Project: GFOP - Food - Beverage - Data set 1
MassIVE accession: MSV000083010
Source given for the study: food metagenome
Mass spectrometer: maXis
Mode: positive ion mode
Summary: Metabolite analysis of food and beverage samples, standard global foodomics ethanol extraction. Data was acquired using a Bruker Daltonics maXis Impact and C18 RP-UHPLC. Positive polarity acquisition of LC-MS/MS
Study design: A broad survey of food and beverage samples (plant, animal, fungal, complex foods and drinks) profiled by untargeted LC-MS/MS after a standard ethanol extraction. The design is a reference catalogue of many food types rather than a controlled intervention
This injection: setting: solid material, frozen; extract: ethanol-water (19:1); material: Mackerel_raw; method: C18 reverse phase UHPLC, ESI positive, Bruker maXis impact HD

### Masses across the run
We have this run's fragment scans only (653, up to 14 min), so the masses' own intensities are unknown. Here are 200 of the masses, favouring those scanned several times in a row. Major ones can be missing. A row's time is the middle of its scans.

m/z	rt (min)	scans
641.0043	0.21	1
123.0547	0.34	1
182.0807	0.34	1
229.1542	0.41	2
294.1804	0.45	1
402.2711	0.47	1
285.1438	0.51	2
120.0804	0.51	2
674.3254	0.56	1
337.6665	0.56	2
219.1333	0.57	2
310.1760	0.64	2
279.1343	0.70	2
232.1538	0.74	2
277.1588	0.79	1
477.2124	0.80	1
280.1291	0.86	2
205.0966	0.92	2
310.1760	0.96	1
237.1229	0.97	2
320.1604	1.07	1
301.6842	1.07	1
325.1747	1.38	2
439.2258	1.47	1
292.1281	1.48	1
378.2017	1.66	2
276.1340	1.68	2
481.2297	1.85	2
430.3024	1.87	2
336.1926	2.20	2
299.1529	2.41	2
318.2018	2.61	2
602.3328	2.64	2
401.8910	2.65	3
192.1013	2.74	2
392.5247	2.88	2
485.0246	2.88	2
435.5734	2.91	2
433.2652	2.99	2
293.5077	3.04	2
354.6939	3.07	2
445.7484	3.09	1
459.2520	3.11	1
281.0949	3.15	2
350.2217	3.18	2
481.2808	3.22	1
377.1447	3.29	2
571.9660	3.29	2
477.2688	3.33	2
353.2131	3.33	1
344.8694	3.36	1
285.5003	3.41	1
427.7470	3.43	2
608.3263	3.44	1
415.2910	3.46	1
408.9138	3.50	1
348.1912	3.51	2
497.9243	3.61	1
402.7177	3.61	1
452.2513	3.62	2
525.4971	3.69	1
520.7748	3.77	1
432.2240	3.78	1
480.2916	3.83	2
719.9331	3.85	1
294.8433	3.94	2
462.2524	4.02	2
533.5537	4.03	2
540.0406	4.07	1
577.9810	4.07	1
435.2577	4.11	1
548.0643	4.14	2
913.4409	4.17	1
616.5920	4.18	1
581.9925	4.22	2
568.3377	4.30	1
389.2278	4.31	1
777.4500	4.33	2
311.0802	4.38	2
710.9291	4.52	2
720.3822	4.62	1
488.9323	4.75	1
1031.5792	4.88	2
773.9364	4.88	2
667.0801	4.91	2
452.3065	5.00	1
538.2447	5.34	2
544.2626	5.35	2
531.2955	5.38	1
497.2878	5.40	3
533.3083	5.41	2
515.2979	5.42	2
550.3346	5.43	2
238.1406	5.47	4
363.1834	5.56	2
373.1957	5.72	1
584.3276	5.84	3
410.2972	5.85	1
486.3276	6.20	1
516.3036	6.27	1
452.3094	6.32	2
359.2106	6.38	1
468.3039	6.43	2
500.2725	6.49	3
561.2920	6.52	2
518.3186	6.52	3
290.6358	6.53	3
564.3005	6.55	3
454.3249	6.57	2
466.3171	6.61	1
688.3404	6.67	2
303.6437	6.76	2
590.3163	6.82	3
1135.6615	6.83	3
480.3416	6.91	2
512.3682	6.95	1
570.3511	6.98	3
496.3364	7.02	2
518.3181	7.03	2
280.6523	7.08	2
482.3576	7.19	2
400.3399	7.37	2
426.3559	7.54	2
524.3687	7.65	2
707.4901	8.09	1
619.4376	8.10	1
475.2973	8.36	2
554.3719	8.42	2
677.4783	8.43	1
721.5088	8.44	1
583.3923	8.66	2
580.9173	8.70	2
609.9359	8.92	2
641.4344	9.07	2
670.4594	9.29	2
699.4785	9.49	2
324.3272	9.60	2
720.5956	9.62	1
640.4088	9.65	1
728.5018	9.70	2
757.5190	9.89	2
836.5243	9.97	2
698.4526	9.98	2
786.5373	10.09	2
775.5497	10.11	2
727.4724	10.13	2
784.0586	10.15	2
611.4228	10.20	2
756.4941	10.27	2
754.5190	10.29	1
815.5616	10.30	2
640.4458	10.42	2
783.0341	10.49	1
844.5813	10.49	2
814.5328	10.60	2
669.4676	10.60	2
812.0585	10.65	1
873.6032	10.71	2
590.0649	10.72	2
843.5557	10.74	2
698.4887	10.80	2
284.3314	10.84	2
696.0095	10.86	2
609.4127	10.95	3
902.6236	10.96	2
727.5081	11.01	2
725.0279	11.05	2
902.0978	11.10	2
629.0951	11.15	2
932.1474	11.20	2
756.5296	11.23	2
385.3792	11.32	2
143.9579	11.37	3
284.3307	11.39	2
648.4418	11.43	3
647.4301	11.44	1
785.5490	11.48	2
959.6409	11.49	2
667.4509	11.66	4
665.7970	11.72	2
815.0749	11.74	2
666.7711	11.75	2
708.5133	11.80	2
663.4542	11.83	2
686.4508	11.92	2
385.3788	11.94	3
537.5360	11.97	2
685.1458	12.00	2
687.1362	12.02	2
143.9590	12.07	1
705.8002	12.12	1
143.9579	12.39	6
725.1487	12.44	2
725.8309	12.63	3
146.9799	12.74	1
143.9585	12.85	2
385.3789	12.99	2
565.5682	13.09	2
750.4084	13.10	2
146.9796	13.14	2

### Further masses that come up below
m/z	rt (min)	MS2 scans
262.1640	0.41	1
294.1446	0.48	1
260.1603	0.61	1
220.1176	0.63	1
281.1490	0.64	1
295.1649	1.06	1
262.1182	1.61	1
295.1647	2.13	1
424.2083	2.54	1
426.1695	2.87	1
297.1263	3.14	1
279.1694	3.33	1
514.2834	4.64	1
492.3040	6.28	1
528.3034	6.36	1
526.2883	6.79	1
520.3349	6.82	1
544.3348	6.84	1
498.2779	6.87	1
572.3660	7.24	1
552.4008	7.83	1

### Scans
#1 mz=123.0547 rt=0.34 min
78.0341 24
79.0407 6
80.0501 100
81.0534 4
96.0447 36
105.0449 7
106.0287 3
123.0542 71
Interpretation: C6H6N2O, seen as [M+H]+; assigned to Nicotinamide, NC(=O)c1cccnc1. (p = 0.91). Class: Pyridines and derivatives.
Peak assignments: 123.0542 C6H7N2O+ precursor; 105.0449 C6H5N2+ (H2O lost); 96.0447 C5H6NO+ (HCN lost); 80.0501 C5H6N+ (HNCO lost); 78.0341 C5H4N+ (CH3NO lost)
Ranked candidates for C6H6N2O [M+H]+: 0.91 Nicotinamide, NC(=O)c1cccnc1; 0.09 something else

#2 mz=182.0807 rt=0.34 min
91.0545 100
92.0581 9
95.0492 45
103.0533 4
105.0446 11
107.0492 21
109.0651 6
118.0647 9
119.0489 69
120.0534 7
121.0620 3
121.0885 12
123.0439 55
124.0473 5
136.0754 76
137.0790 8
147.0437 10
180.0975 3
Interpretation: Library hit: Tyrosine; C9H11NO3; [M+H]+; NC(Cc1ccc(O)cc1)C(=O)O. (Carboxylic acids and derivatives).
Peak assignments: 147.0437 C9H7O2+ (H2O + NH3 lost); 136.0754 C8H10NO+ tyrosine immonium; 123.0439 C7H7O2+ (C2H5NO lost); 121.0620 C8H9O+ (CH3NO2 lost); 119.0489 C8H7O+ (CH5NO2 lost); 118.0647 C8H8N+ (CH2O2 + H2O lost); 109.0651 C7H9O+ (C2H3NO2 lost); 107.0492 C7H7O+ hydroxybenzyl; 103.0533 C8H7+ (CH5NO3 lost); 95.0492 C6H7O+ (C3H5NO2 lost); 91.0545 C7H7+ benzyl/tropylium

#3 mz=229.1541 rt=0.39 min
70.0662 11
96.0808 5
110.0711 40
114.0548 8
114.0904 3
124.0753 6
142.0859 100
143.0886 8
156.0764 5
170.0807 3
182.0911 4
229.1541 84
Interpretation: Likely Tmap, CC(C(=O)N1CCCC1C(=O)[O-])[N+](C)(C)C (C11H21N2O3, [M]+). (p = 0.77).
Peak assignments: 229.1541 C11H21N2O3+ precursor; 142.0859 C7H12NO2+ (C4H9NO lost); 124.0753 C7H10NO+; 114.0548 C5H8NO2+; 96.0808 C6H10N+; 70.0662 C4H8N+ pyrrolinium (proline/pyrrolidine immonium)
Ranked candidates for C11H20N2O3 [M]+: 0.77 Tmap, CC(C(=O)N1CCCC1C(=O)[O-])[N+](C)(C)C; 0.23 something else

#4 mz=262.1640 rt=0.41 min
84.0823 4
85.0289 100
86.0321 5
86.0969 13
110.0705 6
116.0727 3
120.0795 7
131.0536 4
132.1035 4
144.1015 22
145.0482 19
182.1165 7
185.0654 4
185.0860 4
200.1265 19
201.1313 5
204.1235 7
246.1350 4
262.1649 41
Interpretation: CAR 5:0;O, C12H23NO5, [M+H]+; acylcarnitine by its class-specific fragments.
Peak assignments: 262.1649 C12H24NO5+ precursor; 204.1235 C9H18NO4+ (C3H6O lost); 200.1265 C10H18NO3+ (C2H6O2 lost); 182.1165 C10H16NO2+; 145.0482 C6H9O4+; 144.1015 C7H14NO2+; 120.0795 C8H10N+; 86.0969 C5H12N+; 85.0289 C4H5O2+

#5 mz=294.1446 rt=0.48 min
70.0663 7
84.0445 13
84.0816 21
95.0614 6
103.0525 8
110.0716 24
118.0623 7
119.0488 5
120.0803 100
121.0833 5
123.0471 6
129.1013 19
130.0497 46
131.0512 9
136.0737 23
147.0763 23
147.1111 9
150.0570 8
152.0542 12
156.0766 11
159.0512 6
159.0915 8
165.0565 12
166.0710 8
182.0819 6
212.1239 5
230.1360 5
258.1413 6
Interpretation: Level 3: C14H19N3O4 | [M+H]+ | Phe-Gln or isomer | NC(=O)CCC(NC(=O)C(N)Cc1ccccc1)C(=O)O. Compound class: Organic acids and derivatives > Carboxylic acids and derivatives.
Peak assignments: 147.0763 C5H11N2O3+; 136.0737 C8H10NO+; 130.0497 C5H8NO3+; 129.1013 C6H13N2O+; 120.0803 C8H10N+; 84.0445 C4H6NO+

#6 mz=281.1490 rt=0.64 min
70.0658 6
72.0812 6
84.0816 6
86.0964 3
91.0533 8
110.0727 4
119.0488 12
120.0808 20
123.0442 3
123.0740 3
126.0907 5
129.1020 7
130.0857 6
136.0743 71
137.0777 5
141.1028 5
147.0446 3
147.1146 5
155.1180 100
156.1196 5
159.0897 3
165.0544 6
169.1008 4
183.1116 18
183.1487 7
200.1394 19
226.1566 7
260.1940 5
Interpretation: [M+H]+ of C14H20N2O4; a weak lead is Tyrosyl-Valine, CC(C)C(NC(=O)C(N)Cc1ccc(O)cc1)C(=O)O or something close to it. (p = 0.58). Class: Carboxylic acids and derivatives.
Peak assignments: 183.1487 C10H19N2O+ (C4H2O3 lost); 183.1116 C9H15N2O2+ (C5H6O2 lost); 169.1008 C13H13+; 165.0544 C9H9O3+; 155.1180 C8H15N2O+; 147.1146 C11H15+; 141.1028 C7H13N2O+; 136.0743 C8H10NO+; 130.0857 C6H12NO2+; 129.1020 C6H13N2O+; 126.0907 C7H12NO+; 120.0808 C8H10N+; 119.0488 C8H7O+; 91.0533 C7H7+; 84.0816 C5H10N+; 72.0812 C4H10N+; 70.0658 C4H8N+
Ranked candidates for C14H20N2O4 [M+H]+: 0.24 Tyrosyl-Valine, CC(C)C(NC(=O)C(N)Cc1ccc(O)cc1)C(=O)O; 0.76 something else

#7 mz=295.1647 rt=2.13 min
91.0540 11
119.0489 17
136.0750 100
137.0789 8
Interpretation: [M+H]+, C15H22N2O4, CC(C)CC(NC(=O)C(N)Cc1ccc(O)cc1)C(=O)O, H-Tyr-Leu-OH [level 2] The isomer H-Tyr-Ile-OH (CCC(C)C(NC(=O)C(N)Cc1ccc(O)cc1)C(=O)O) fits about as well. (Carboxylic acids and derivatives).
Peak assignments: 136.0750 C8H10NO+; 119.0489 C8H7O+; 91.0540 C7H7+

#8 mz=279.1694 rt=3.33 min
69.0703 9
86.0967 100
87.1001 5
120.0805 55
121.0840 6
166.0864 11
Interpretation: H-Leu-Phe-OH, C15H22N2O3, [M+H]+, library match (level 2). SMILES CC(C)CC(N)C(=O)NC(Cc1ccccc1)C(=O)O Isomers are not excluded. Belongs to Organic acids and derivatives / Carboxylic acids and derivatives.
Peak assignments: 166.0864 C9H12NO2+; 120.0805 C8H10N+; 86.0967 C5H12N+; 69.0703 C5H9+

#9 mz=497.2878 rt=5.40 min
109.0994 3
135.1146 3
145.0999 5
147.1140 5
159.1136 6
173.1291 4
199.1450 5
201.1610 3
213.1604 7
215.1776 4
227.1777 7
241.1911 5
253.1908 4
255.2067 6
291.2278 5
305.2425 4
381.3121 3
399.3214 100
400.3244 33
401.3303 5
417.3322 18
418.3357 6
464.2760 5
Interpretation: 5b-Cyprinol sulfate, CC(CCCC(CO)COS(=O)(=O)O)C1CCC2C3C(O)CC4CC(O)CCC4(C)C3CC(O)C12C or a close isomer (C27H48O8S, [M+H-2H2O]+). (p = 0.96). Class: Steroids and steroid derivatives.
Peak assignments: 417.3322 C27H45O3+ (SO3 lost); 399.3214 C27H43O2+ (H2O4S lost); 305.2425 C20H33O2+; 291.2278 C19H31O2+; 255.2067 C19H27+; 253.1908 C19H25+; 241.1911 C18H25+; 227.1777 C17H23+; 213.1604 C16H21+; 199.1450 C15H19+; 147.1140 C11H15+; 145.0999 C11H13+
Ranked candidates for C27H48O8S [M+H-2H2O]+: 0.29 5b-Cyprinol sulfate, CC(CCCC(CO)COS(=O)(=O)O)C1CCC2C3C(O)CC4CC(O)CCC4(C)C3CC(O)C12C; 0.71 something else

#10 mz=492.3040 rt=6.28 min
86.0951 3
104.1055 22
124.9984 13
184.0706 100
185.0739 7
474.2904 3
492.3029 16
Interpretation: Fragments are those of a lysophosphatidylcholine. Mass fits LPC 16:2, C24H46NO7P, as [M+H]+. The chain is known only by its carbons and double bonds.
Peak assignments: 492.3029 C24H47NO7P+ precursor; 184.0706 C5H15NO4P+; 124.9984 C2H6O4P+; 104.1055 C5H14NO+

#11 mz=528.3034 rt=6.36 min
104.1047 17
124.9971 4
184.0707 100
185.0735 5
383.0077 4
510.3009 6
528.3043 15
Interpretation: Lipid: LPC 19:5 (C27H46NO7P, [M+H]+).
Peak assignments: 528.3043 C27H47NO7P+ precursor; 184.0707 C5H15NO4P+; 124.9971 C2H6O4P+; 104.1047 C5H14NO+

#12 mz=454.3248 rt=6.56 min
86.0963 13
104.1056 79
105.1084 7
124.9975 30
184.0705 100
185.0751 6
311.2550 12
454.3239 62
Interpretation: Likely the lipid LPC O-14:0 (C22H48NO6P, [M+H]+). (p = 0.80).
Peak assignments: 454.3239 C22H49NO6P+ precursor; 311.2550 C19H35O3+; 184.0705 C5H15NO4P+; 124.9975 C2H6O4P+; 104.1056 C5H14NO+; 86.0963 C5H12N+

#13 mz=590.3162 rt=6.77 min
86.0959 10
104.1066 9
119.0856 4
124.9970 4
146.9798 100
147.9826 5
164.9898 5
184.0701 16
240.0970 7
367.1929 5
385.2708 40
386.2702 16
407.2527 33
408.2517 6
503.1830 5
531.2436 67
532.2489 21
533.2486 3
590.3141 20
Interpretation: A weak lead: LPC 22:6, C30H50NO7P, [M+Na]+. (p = 0.67).
Peak assignments: 590.3141 C30H50NNaO7P+ precursor; 531.2436 C27H41NaO7P+ (C3H9N lost); 164.9898 C2H7NaO5P+; 146.9798 C2H5NaO4P+; 104.1066 C5H14NO+; 86.0959 C5H12N+

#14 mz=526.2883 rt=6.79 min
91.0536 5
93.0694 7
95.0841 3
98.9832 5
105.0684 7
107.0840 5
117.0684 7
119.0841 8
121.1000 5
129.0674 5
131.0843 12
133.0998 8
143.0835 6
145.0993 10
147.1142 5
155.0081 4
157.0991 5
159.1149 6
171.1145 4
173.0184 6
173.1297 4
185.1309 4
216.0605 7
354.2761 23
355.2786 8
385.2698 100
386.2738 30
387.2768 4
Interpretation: lysophosphatidylethanolamine; LPE 22:6; C27H44NO7P; [M+H]+.
Peak assignments: 385.2698 C25H37O3+; 216.0605 C5H15NO6P+; 173.1297 C13H17+; 173.0184 C3H10O6P+; 171.1145 C13H15+; 159.1149 C12H15+; 157.0991 C12H13+; 155.0081 C3H8O5P+; 147.1142 C11H15+; 145.0993 C11H13+; 143.0835 C11H11+; 133.0998 C10H13+; 131.0843 C10H11+; 129.0674 C10H9+; 121.1000 C9H13+; 119.0841 C9H11+; 117.0684 C9H9+; 107.0840 C8H11+; 105.0684 C8H9+; 98.9832 H4O4P+; 93.0694 C7H9+; 91.0536 C7H7+

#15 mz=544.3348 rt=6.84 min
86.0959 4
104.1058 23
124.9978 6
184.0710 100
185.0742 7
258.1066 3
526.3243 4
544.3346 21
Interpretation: Lipid: LPC 20:4 (C28H50NO7P, [M+H]+).
Peak assignments: 544.3346 C28H51NO7P+ precursor; 526.3243 C28H49NO6P+ (H2O lost); 184.0710 C5H15NO4P+; 124.9978 C2H6O4P+; 104.1058 C5H14NO+

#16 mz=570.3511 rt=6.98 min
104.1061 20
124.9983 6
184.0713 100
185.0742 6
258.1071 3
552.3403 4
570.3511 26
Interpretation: [M+H]+ of LPC 22:5, C30H52NO7P (rule-based lipid annotation).
Peak assignments: 570.3511 C30H53NO7P+ precursor; 552.3403 C30H51NO6P+ (H2O lost); 184.0713 C5H15NO4P+; 124.9983 C2H6O4P+; 104.1061 C5H14NO+

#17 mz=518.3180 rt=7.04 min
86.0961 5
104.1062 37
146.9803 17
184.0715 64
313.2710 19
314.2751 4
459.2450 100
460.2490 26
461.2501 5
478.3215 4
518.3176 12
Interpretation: Tentative: LPC 16:0 (C24H50NO7P, [M+Na]+). Class: lysophosphatidylcholine.
Peak assignments: 518.3176 C24H50NNaO7P+ precursor; 459.2450 C21H41NaO7P+ (C3H9N lost); 313.2710 C19H37O3+; 146.9803 C2H5NaO4P+; 104.1062 C5H14NO+; 86.0961 C5H12N+

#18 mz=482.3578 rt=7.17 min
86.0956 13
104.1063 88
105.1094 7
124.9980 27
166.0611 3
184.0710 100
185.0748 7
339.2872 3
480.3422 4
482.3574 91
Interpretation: LPC O-16:0, C24H52NO6P, [M+H]+ (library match). Belongs to ether lysophosphatidylcholine.
Peak assignments: 482.3574 C24H53NO6P+ precursor; 184.0710 C5H15NO4P+; 166.0611 C5H13NO3P+; 124.9980 C2H6O4P+; 104.1063 C5H14NO+; 86.0956 C5H12N+

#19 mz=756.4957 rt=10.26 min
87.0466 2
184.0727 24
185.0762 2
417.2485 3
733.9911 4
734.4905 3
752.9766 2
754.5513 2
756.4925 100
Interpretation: Likely the lipid PC 36:8 (C44H72NO8P, [M+H-H2O]+). A better scan would help confirm this. (p = 0.72)

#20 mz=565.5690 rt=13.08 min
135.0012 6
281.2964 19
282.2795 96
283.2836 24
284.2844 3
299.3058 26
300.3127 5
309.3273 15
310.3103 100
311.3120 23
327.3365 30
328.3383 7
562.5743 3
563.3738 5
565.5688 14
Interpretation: [M+H]+ of C36H72N2O2; a weak lead is N-[2-(hexadecanoylamino)ethyl]octadecanamide, CCCCCCCCCCCCCCCCCC(=O)NCCNC(=O)CCCCCCCCCCCCCCC or something close to it. A better scan would help confirm this. (p = 0.68).
Peak assignments: 565.5688 C36H73N2O2+ precursor; 327.3365 C20H43N2O+; 310.3103 C20H40NO+; 309.3273 C20H41N2+; 299.3058 C18H39N2O+; 282.2795 C18H36NO+; 281.2964 C18H37N2+

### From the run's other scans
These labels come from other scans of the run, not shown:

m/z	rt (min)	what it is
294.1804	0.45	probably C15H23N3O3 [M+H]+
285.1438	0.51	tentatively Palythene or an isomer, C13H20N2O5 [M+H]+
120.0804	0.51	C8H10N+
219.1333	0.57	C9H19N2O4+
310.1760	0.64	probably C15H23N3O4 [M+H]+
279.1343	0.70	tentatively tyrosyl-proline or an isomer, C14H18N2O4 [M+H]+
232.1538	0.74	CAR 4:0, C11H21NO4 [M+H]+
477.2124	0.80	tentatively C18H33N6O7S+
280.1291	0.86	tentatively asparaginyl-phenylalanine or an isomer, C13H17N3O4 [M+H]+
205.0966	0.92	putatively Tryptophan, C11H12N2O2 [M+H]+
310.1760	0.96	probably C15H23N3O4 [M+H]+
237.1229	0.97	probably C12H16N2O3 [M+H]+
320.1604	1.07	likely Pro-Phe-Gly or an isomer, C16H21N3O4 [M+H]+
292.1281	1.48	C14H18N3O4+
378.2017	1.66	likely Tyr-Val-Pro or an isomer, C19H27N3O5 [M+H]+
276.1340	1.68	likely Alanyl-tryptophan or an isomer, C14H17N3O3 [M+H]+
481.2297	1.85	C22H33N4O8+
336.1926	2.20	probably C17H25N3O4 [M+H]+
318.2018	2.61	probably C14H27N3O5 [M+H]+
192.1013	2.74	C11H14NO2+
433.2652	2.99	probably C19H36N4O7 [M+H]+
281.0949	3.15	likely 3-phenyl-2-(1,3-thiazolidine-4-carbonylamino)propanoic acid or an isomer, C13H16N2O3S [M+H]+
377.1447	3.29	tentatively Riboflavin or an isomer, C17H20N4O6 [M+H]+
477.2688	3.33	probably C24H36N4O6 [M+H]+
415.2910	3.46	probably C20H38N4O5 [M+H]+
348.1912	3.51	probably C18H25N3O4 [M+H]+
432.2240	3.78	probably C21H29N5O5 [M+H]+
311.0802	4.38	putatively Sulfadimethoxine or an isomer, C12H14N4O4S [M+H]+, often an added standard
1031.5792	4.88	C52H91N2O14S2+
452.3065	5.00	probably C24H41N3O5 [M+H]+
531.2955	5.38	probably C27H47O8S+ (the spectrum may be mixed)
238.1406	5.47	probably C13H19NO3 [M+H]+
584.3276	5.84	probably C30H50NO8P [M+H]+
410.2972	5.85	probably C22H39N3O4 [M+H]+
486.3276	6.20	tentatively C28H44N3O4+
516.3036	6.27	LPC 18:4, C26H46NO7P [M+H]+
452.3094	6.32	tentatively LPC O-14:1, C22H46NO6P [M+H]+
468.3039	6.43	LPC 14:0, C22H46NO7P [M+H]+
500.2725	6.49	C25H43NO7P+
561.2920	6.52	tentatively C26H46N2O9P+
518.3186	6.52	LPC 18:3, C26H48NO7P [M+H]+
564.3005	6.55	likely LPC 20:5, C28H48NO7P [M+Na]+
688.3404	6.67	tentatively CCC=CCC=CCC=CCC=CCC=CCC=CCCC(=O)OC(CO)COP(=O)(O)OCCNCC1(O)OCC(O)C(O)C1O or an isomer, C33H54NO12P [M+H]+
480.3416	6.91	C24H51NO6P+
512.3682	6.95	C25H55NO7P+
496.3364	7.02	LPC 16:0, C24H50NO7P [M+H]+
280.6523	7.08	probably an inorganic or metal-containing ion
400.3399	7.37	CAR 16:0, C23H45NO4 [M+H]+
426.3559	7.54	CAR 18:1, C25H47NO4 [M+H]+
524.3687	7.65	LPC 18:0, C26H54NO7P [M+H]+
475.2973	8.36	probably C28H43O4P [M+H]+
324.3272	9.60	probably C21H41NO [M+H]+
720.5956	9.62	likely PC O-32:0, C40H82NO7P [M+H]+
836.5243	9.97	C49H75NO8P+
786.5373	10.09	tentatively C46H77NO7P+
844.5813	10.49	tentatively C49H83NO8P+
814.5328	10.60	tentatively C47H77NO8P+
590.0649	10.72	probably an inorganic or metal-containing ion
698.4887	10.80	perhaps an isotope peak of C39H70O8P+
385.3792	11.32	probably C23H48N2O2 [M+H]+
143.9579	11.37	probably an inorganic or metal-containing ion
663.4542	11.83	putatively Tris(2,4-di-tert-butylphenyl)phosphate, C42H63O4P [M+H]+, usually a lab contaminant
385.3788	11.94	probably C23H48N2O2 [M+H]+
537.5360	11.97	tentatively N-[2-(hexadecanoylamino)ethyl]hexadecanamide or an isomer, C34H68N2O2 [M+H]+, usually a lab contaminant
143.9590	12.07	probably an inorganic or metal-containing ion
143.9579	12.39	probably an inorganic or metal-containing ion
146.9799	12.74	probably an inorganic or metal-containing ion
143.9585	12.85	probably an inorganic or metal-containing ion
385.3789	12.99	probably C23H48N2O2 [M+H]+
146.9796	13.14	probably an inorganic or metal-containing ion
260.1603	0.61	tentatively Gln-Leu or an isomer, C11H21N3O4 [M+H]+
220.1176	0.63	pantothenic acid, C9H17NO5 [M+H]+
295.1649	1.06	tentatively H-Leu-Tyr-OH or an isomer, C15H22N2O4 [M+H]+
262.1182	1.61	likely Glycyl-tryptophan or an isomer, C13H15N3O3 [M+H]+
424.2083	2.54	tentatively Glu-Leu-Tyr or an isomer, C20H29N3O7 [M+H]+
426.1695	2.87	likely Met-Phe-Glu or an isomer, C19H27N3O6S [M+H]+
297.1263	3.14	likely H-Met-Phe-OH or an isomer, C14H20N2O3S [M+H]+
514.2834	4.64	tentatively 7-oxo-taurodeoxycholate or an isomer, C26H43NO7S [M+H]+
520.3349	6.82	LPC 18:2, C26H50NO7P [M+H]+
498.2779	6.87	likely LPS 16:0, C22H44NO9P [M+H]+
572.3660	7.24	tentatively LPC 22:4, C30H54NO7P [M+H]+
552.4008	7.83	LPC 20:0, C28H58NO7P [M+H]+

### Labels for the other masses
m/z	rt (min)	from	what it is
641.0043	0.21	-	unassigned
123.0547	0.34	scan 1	Nicotinamide, C6H6N2O [M+H]+
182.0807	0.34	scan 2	putatively Tyrosine, C9H11NO3 [M+H]+
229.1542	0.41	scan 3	likely Tmap, C11H21N2O3 [M]+
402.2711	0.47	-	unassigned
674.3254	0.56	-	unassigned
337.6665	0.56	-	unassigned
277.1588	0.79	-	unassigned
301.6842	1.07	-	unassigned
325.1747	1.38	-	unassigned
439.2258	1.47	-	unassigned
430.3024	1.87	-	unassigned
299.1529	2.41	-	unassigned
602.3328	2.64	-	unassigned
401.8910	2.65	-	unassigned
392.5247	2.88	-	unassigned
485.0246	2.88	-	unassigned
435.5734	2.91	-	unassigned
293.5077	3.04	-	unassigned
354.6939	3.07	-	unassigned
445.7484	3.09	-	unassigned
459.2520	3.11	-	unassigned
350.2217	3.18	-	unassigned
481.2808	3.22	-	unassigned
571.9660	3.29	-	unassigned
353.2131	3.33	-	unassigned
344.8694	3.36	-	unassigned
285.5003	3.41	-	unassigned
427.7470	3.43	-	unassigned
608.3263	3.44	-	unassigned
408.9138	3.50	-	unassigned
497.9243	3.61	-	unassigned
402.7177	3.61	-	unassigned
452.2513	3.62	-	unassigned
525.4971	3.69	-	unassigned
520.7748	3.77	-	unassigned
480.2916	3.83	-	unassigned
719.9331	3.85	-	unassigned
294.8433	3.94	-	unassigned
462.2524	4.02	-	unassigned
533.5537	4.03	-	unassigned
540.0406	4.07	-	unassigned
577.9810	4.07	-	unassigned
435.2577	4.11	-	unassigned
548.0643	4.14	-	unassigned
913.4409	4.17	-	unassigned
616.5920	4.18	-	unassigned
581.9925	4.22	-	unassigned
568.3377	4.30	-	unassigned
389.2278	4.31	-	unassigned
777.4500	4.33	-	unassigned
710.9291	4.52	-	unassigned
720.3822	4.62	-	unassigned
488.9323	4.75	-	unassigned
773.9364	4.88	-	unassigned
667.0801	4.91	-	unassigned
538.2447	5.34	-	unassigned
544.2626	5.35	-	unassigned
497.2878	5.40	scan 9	5b-Cyprinol sulfate or an isomer, C27H48O8S [M+H-2H2O]+
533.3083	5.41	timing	probably [M+H]+ of the molecule that gives 497.2878 (5b-Cyprinol sulfate or an isomer)
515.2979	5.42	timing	probably [M+H-H2O]+ of the molecule that gives 497.2878 (5b-Cyprinol sulfate or an isomer)
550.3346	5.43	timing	probably [M+NH4]+ of the molecule that gives 497.2878 (5b-Cyprinol sulfate or an isomer)
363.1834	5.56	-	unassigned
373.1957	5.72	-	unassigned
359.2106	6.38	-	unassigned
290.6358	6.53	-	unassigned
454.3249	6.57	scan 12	likely LPC O-14:0, C22H48NO6P [M+H]+
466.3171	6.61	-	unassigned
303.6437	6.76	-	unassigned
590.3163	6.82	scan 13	tentatively LPC 22:6, C30H50NO7P [M+Na]+
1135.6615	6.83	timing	probably [2M+H]+ of the molecule that gives 590.3163 (tentatively LPC 22:6)
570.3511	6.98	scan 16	LPC 22:5, C30H52NO7P [M+H]+
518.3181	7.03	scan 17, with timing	probably [M+Na]+ of the molecule that gives 496.3364 (LPC 16:0)
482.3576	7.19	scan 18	putatively LPC O-16:0, C24H52NO6P [M+H]+
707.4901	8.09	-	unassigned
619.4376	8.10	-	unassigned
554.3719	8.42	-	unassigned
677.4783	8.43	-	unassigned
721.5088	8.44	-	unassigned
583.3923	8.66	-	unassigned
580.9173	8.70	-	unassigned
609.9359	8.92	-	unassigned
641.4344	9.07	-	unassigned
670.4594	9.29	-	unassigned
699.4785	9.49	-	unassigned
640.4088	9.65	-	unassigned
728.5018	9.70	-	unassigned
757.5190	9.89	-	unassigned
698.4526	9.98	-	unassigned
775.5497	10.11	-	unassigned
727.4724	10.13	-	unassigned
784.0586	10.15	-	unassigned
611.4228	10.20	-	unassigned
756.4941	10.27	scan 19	likely PC 36:8, C44H72NO8P [M+H-H2O]+
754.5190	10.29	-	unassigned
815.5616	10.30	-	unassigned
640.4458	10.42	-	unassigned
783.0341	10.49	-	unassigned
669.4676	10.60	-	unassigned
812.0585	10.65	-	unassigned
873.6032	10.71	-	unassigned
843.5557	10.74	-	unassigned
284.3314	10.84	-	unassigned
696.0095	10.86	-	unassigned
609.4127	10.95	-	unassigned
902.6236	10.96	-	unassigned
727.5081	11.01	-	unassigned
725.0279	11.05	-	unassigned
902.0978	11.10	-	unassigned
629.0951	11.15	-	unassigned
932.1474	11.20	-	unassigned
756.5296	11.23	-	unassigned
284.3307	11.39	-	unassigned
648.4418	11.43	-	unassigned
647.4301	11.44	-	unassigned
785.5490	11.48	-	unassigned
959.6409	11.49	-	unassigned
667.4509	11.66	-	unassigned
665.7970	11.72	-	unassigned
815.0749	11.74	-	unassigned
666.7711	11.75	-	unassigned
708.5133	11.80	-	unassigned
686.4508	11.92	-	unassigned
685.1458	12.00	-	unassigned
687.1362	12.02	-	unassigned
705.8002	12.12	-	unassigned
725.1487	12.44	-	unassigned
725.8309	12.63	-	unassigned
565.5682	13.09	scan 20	tentatively N-[2-(hexadecanoylamino)ethyl]octadecanamide or an isomer, C36H72N2O2 [M+H]+, usually a lab contaminant
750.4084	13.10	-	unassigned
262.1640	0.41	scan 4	CAR 5:0;O, C12H23NO5 [M+H]+
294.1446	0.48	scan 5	tentatively Phe-Gln or an isomer, C14H19N3O4 [M+H]+
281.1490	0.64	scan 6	tentatively Tyrosyl-Valine or an isomer, C14H20N2O4 [M+H]+
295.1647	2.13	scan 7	putatively H-Tyr-Leu-OH or an isomer, C15H22N2O4 [M+H]+
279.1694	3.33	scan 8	putatively H-Leu-Phe-OH or an isomer, C15H22N2O3 [M+H]+
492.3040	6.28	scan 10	LPC 16:2, C24H46NO7P [M+H]+
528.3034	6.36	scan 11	LPC 19:5, C27H46NO7P [M+H]+
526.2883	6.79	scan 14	LPE 22:6, C27H44NO7P [M+H]+
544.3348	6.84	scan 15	LPC 20:4, C28H50NO7P [M+H]+

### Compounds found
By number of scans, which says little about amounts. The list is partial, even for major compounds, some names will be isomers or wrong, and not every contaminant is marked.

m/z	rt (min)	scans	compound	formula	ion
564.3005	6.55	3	likely LPC 20:5	C28H48NO7P	[M+Na]+
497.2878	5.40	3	5b-Cyprinol sulfate or an isomer	C27H48O8S	[M+H-2H2O]+
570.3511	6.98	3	LPC 22:5	C30H52NO7P	[M+H]+
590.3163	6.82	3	tentatively LPC 22:6	C30H50NO7P	[M+Na]+
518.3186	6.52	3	LPC 18:3	C26H48NO7P	[M+H]+
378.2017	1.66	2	likely Tyr-Val-Pro or an isomer	C19H27N3O5	[M+H]+
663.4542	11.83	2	putatively Tris(2,4-di-tert-butylphenyl)phosphate, usually a lab contaminant	C42H63O4P	[M+H]+
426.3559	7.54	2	CAR 18:1	C25H47NO4	[M+H]+
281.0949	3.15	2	likely 3-phenyl-2-(1,3-thiazolidine-4-carbonylamino)propanoic acid or an isomer	C13H16N2O3S	[M+H]+
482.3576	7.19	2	putatively LPC O-16:0	C24H52NO6P	[M+H]+
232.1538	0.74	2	CAR 4:0	C11H21NO4	[M+H]+
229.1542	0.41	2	likely Tmap	C11H21N2O3	[M]+
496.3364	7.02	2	LPC 16:0	C24H50NO7P	[M+H]+
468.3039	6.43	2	LPC 14:0	C22H46NO7P	[M+H]+
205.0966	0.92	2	putatively Tryptophan	C11H12N2O2	[M+H]+
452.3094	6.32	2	tentatively LPC O-14:1	C22H46NO6P	[M+H]+
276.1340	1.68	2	likely Alanyl-tryptophan or an isomer	C14H17N3O3	[M+H]+
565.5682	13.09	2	tentatively N-[2-(hexadecanoylamino)ethyl]octadecanamide or an isomer, usually a lab contaminant	C36H72N2O2	[M+H]+
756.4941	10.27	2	likely PC 36:8	C44H72NO8P	[M+H-H2O]+
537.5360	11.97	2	tentatively N-[2-(hexadecanoylamino)ethyl]hexadecanamide or an isomer, usually a lab contaminant	C34H68N2O2	[M+H]+
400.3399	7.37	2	CAR 16:0	C23H45NO4	[M+H]+
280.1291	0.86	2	tentatively asparaginyl-phenylalanine or an isomer	C13H17N3O4	[M+H]+
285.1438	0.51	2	tentatively Palythene or an isomer	C13H20N2O5	[M+H]+
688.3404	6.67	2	tentatively CCC=CCC=CCC=CCC=CCC=CCC=CCCC(=O)OC(CO)COP(=O)(O)OCCNCC1(O)OCC(O)C(O)C1O or an isomer	C33H54NO12P	[M+H]+
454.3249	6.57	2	likely LPC O-14:0	C22H48NO6P	[M+H]+
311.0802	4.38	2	putatively Sulfadimethoxine or an isomer, often an added standard	C12H14N4O4S	[M+H]+
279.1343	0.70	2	tentatively tyrosyl-proline or an isomer	C14H18N2O4	[M+H]+
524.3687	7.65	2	LPC 18:0	C26H54NO7P	[M+H]+
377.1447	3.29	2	tentatively Riboflavin or an isomer	C17H20N4O6	[M+H]+
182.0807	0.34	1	putatively Tyrosine	C9H11NO3	[M+H]+
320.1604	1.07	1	likely Pro-Phe-Gly or an isomer	C16H21N3O4	[M+H]+
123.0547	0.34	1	Nicotinamide	C6H6N2O	[M+H]+
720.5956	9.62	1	likely PC O-32:0	C40H82NO7P	[M+H]+
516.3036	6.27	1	LPC 18:4	C26H46NO7P	[M+H]+
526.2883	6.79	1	LPE 22:6	C27H44NO7P	[M+H]+
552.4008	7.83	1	LPC 20:0	C28H58NO7P	[M+H]+
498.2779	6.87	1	likely LPS 16:0	C22H44NO9P	[M+H]+
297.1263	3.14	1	likely H-Met-Phe-OH or an isomer	C14H20N2O3S	[M+H]+
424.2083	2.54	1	tentatively Glu-Leu-Tyr or an isomer	C20H29N3O7	[M+H]+
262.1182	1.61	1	likely Glycyl-tryptophan or an isomer	C13H15N3O3	[M+H]+
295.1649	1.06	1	tentatively H-Leu-Tyr-OH or an isomer	C15H22N2O4	[M+H]+
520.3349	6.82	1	LPC 18:2	C26H50NO7P	[M+H]+
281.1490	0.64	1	tentatively Tyrosyl-Valine or an isomer	C14H20N2O4	[M+H]+
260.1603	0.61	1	tentatively Gln-Leu or an isomer	C11H21N3O4	[M+H]+
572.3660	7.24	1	tentatively LPC 22:4	C30H54NO7P	[M+H]+
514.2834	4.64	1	tentatively 7-oxo-taurodeoxycholate or an isomer	C26H43NO7S	[M+H]+
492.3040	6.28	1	LPC 16:2	C24H46NO7P	[M+H]+
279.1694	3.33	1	putatively H-Leu-Phe-OH or an isomer	C15H22N2O3	[M+H]+
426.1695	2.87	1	likely Met-Phe-Glu or an isomer	C19H27N3O6S	[M+H]+
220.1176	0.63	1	pantothenic acid	C9H17NO5	[M+H]+
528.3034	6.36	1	LPC 19:5	C27H46NO7P	[M+H]+
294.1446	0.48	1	tentatively Phe-Gln or an isomer	C14H19N3O4	[M+H]+
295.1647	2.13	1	putatively H-Tyr-Leu-OH or an isomer	C15H22N2O4	[M+H]+
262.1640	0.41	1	CAR 5:0;O	C12H23NO5	[M+H]+
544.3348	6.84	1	LPC 20:4	C28H50NO7P	[M+H]+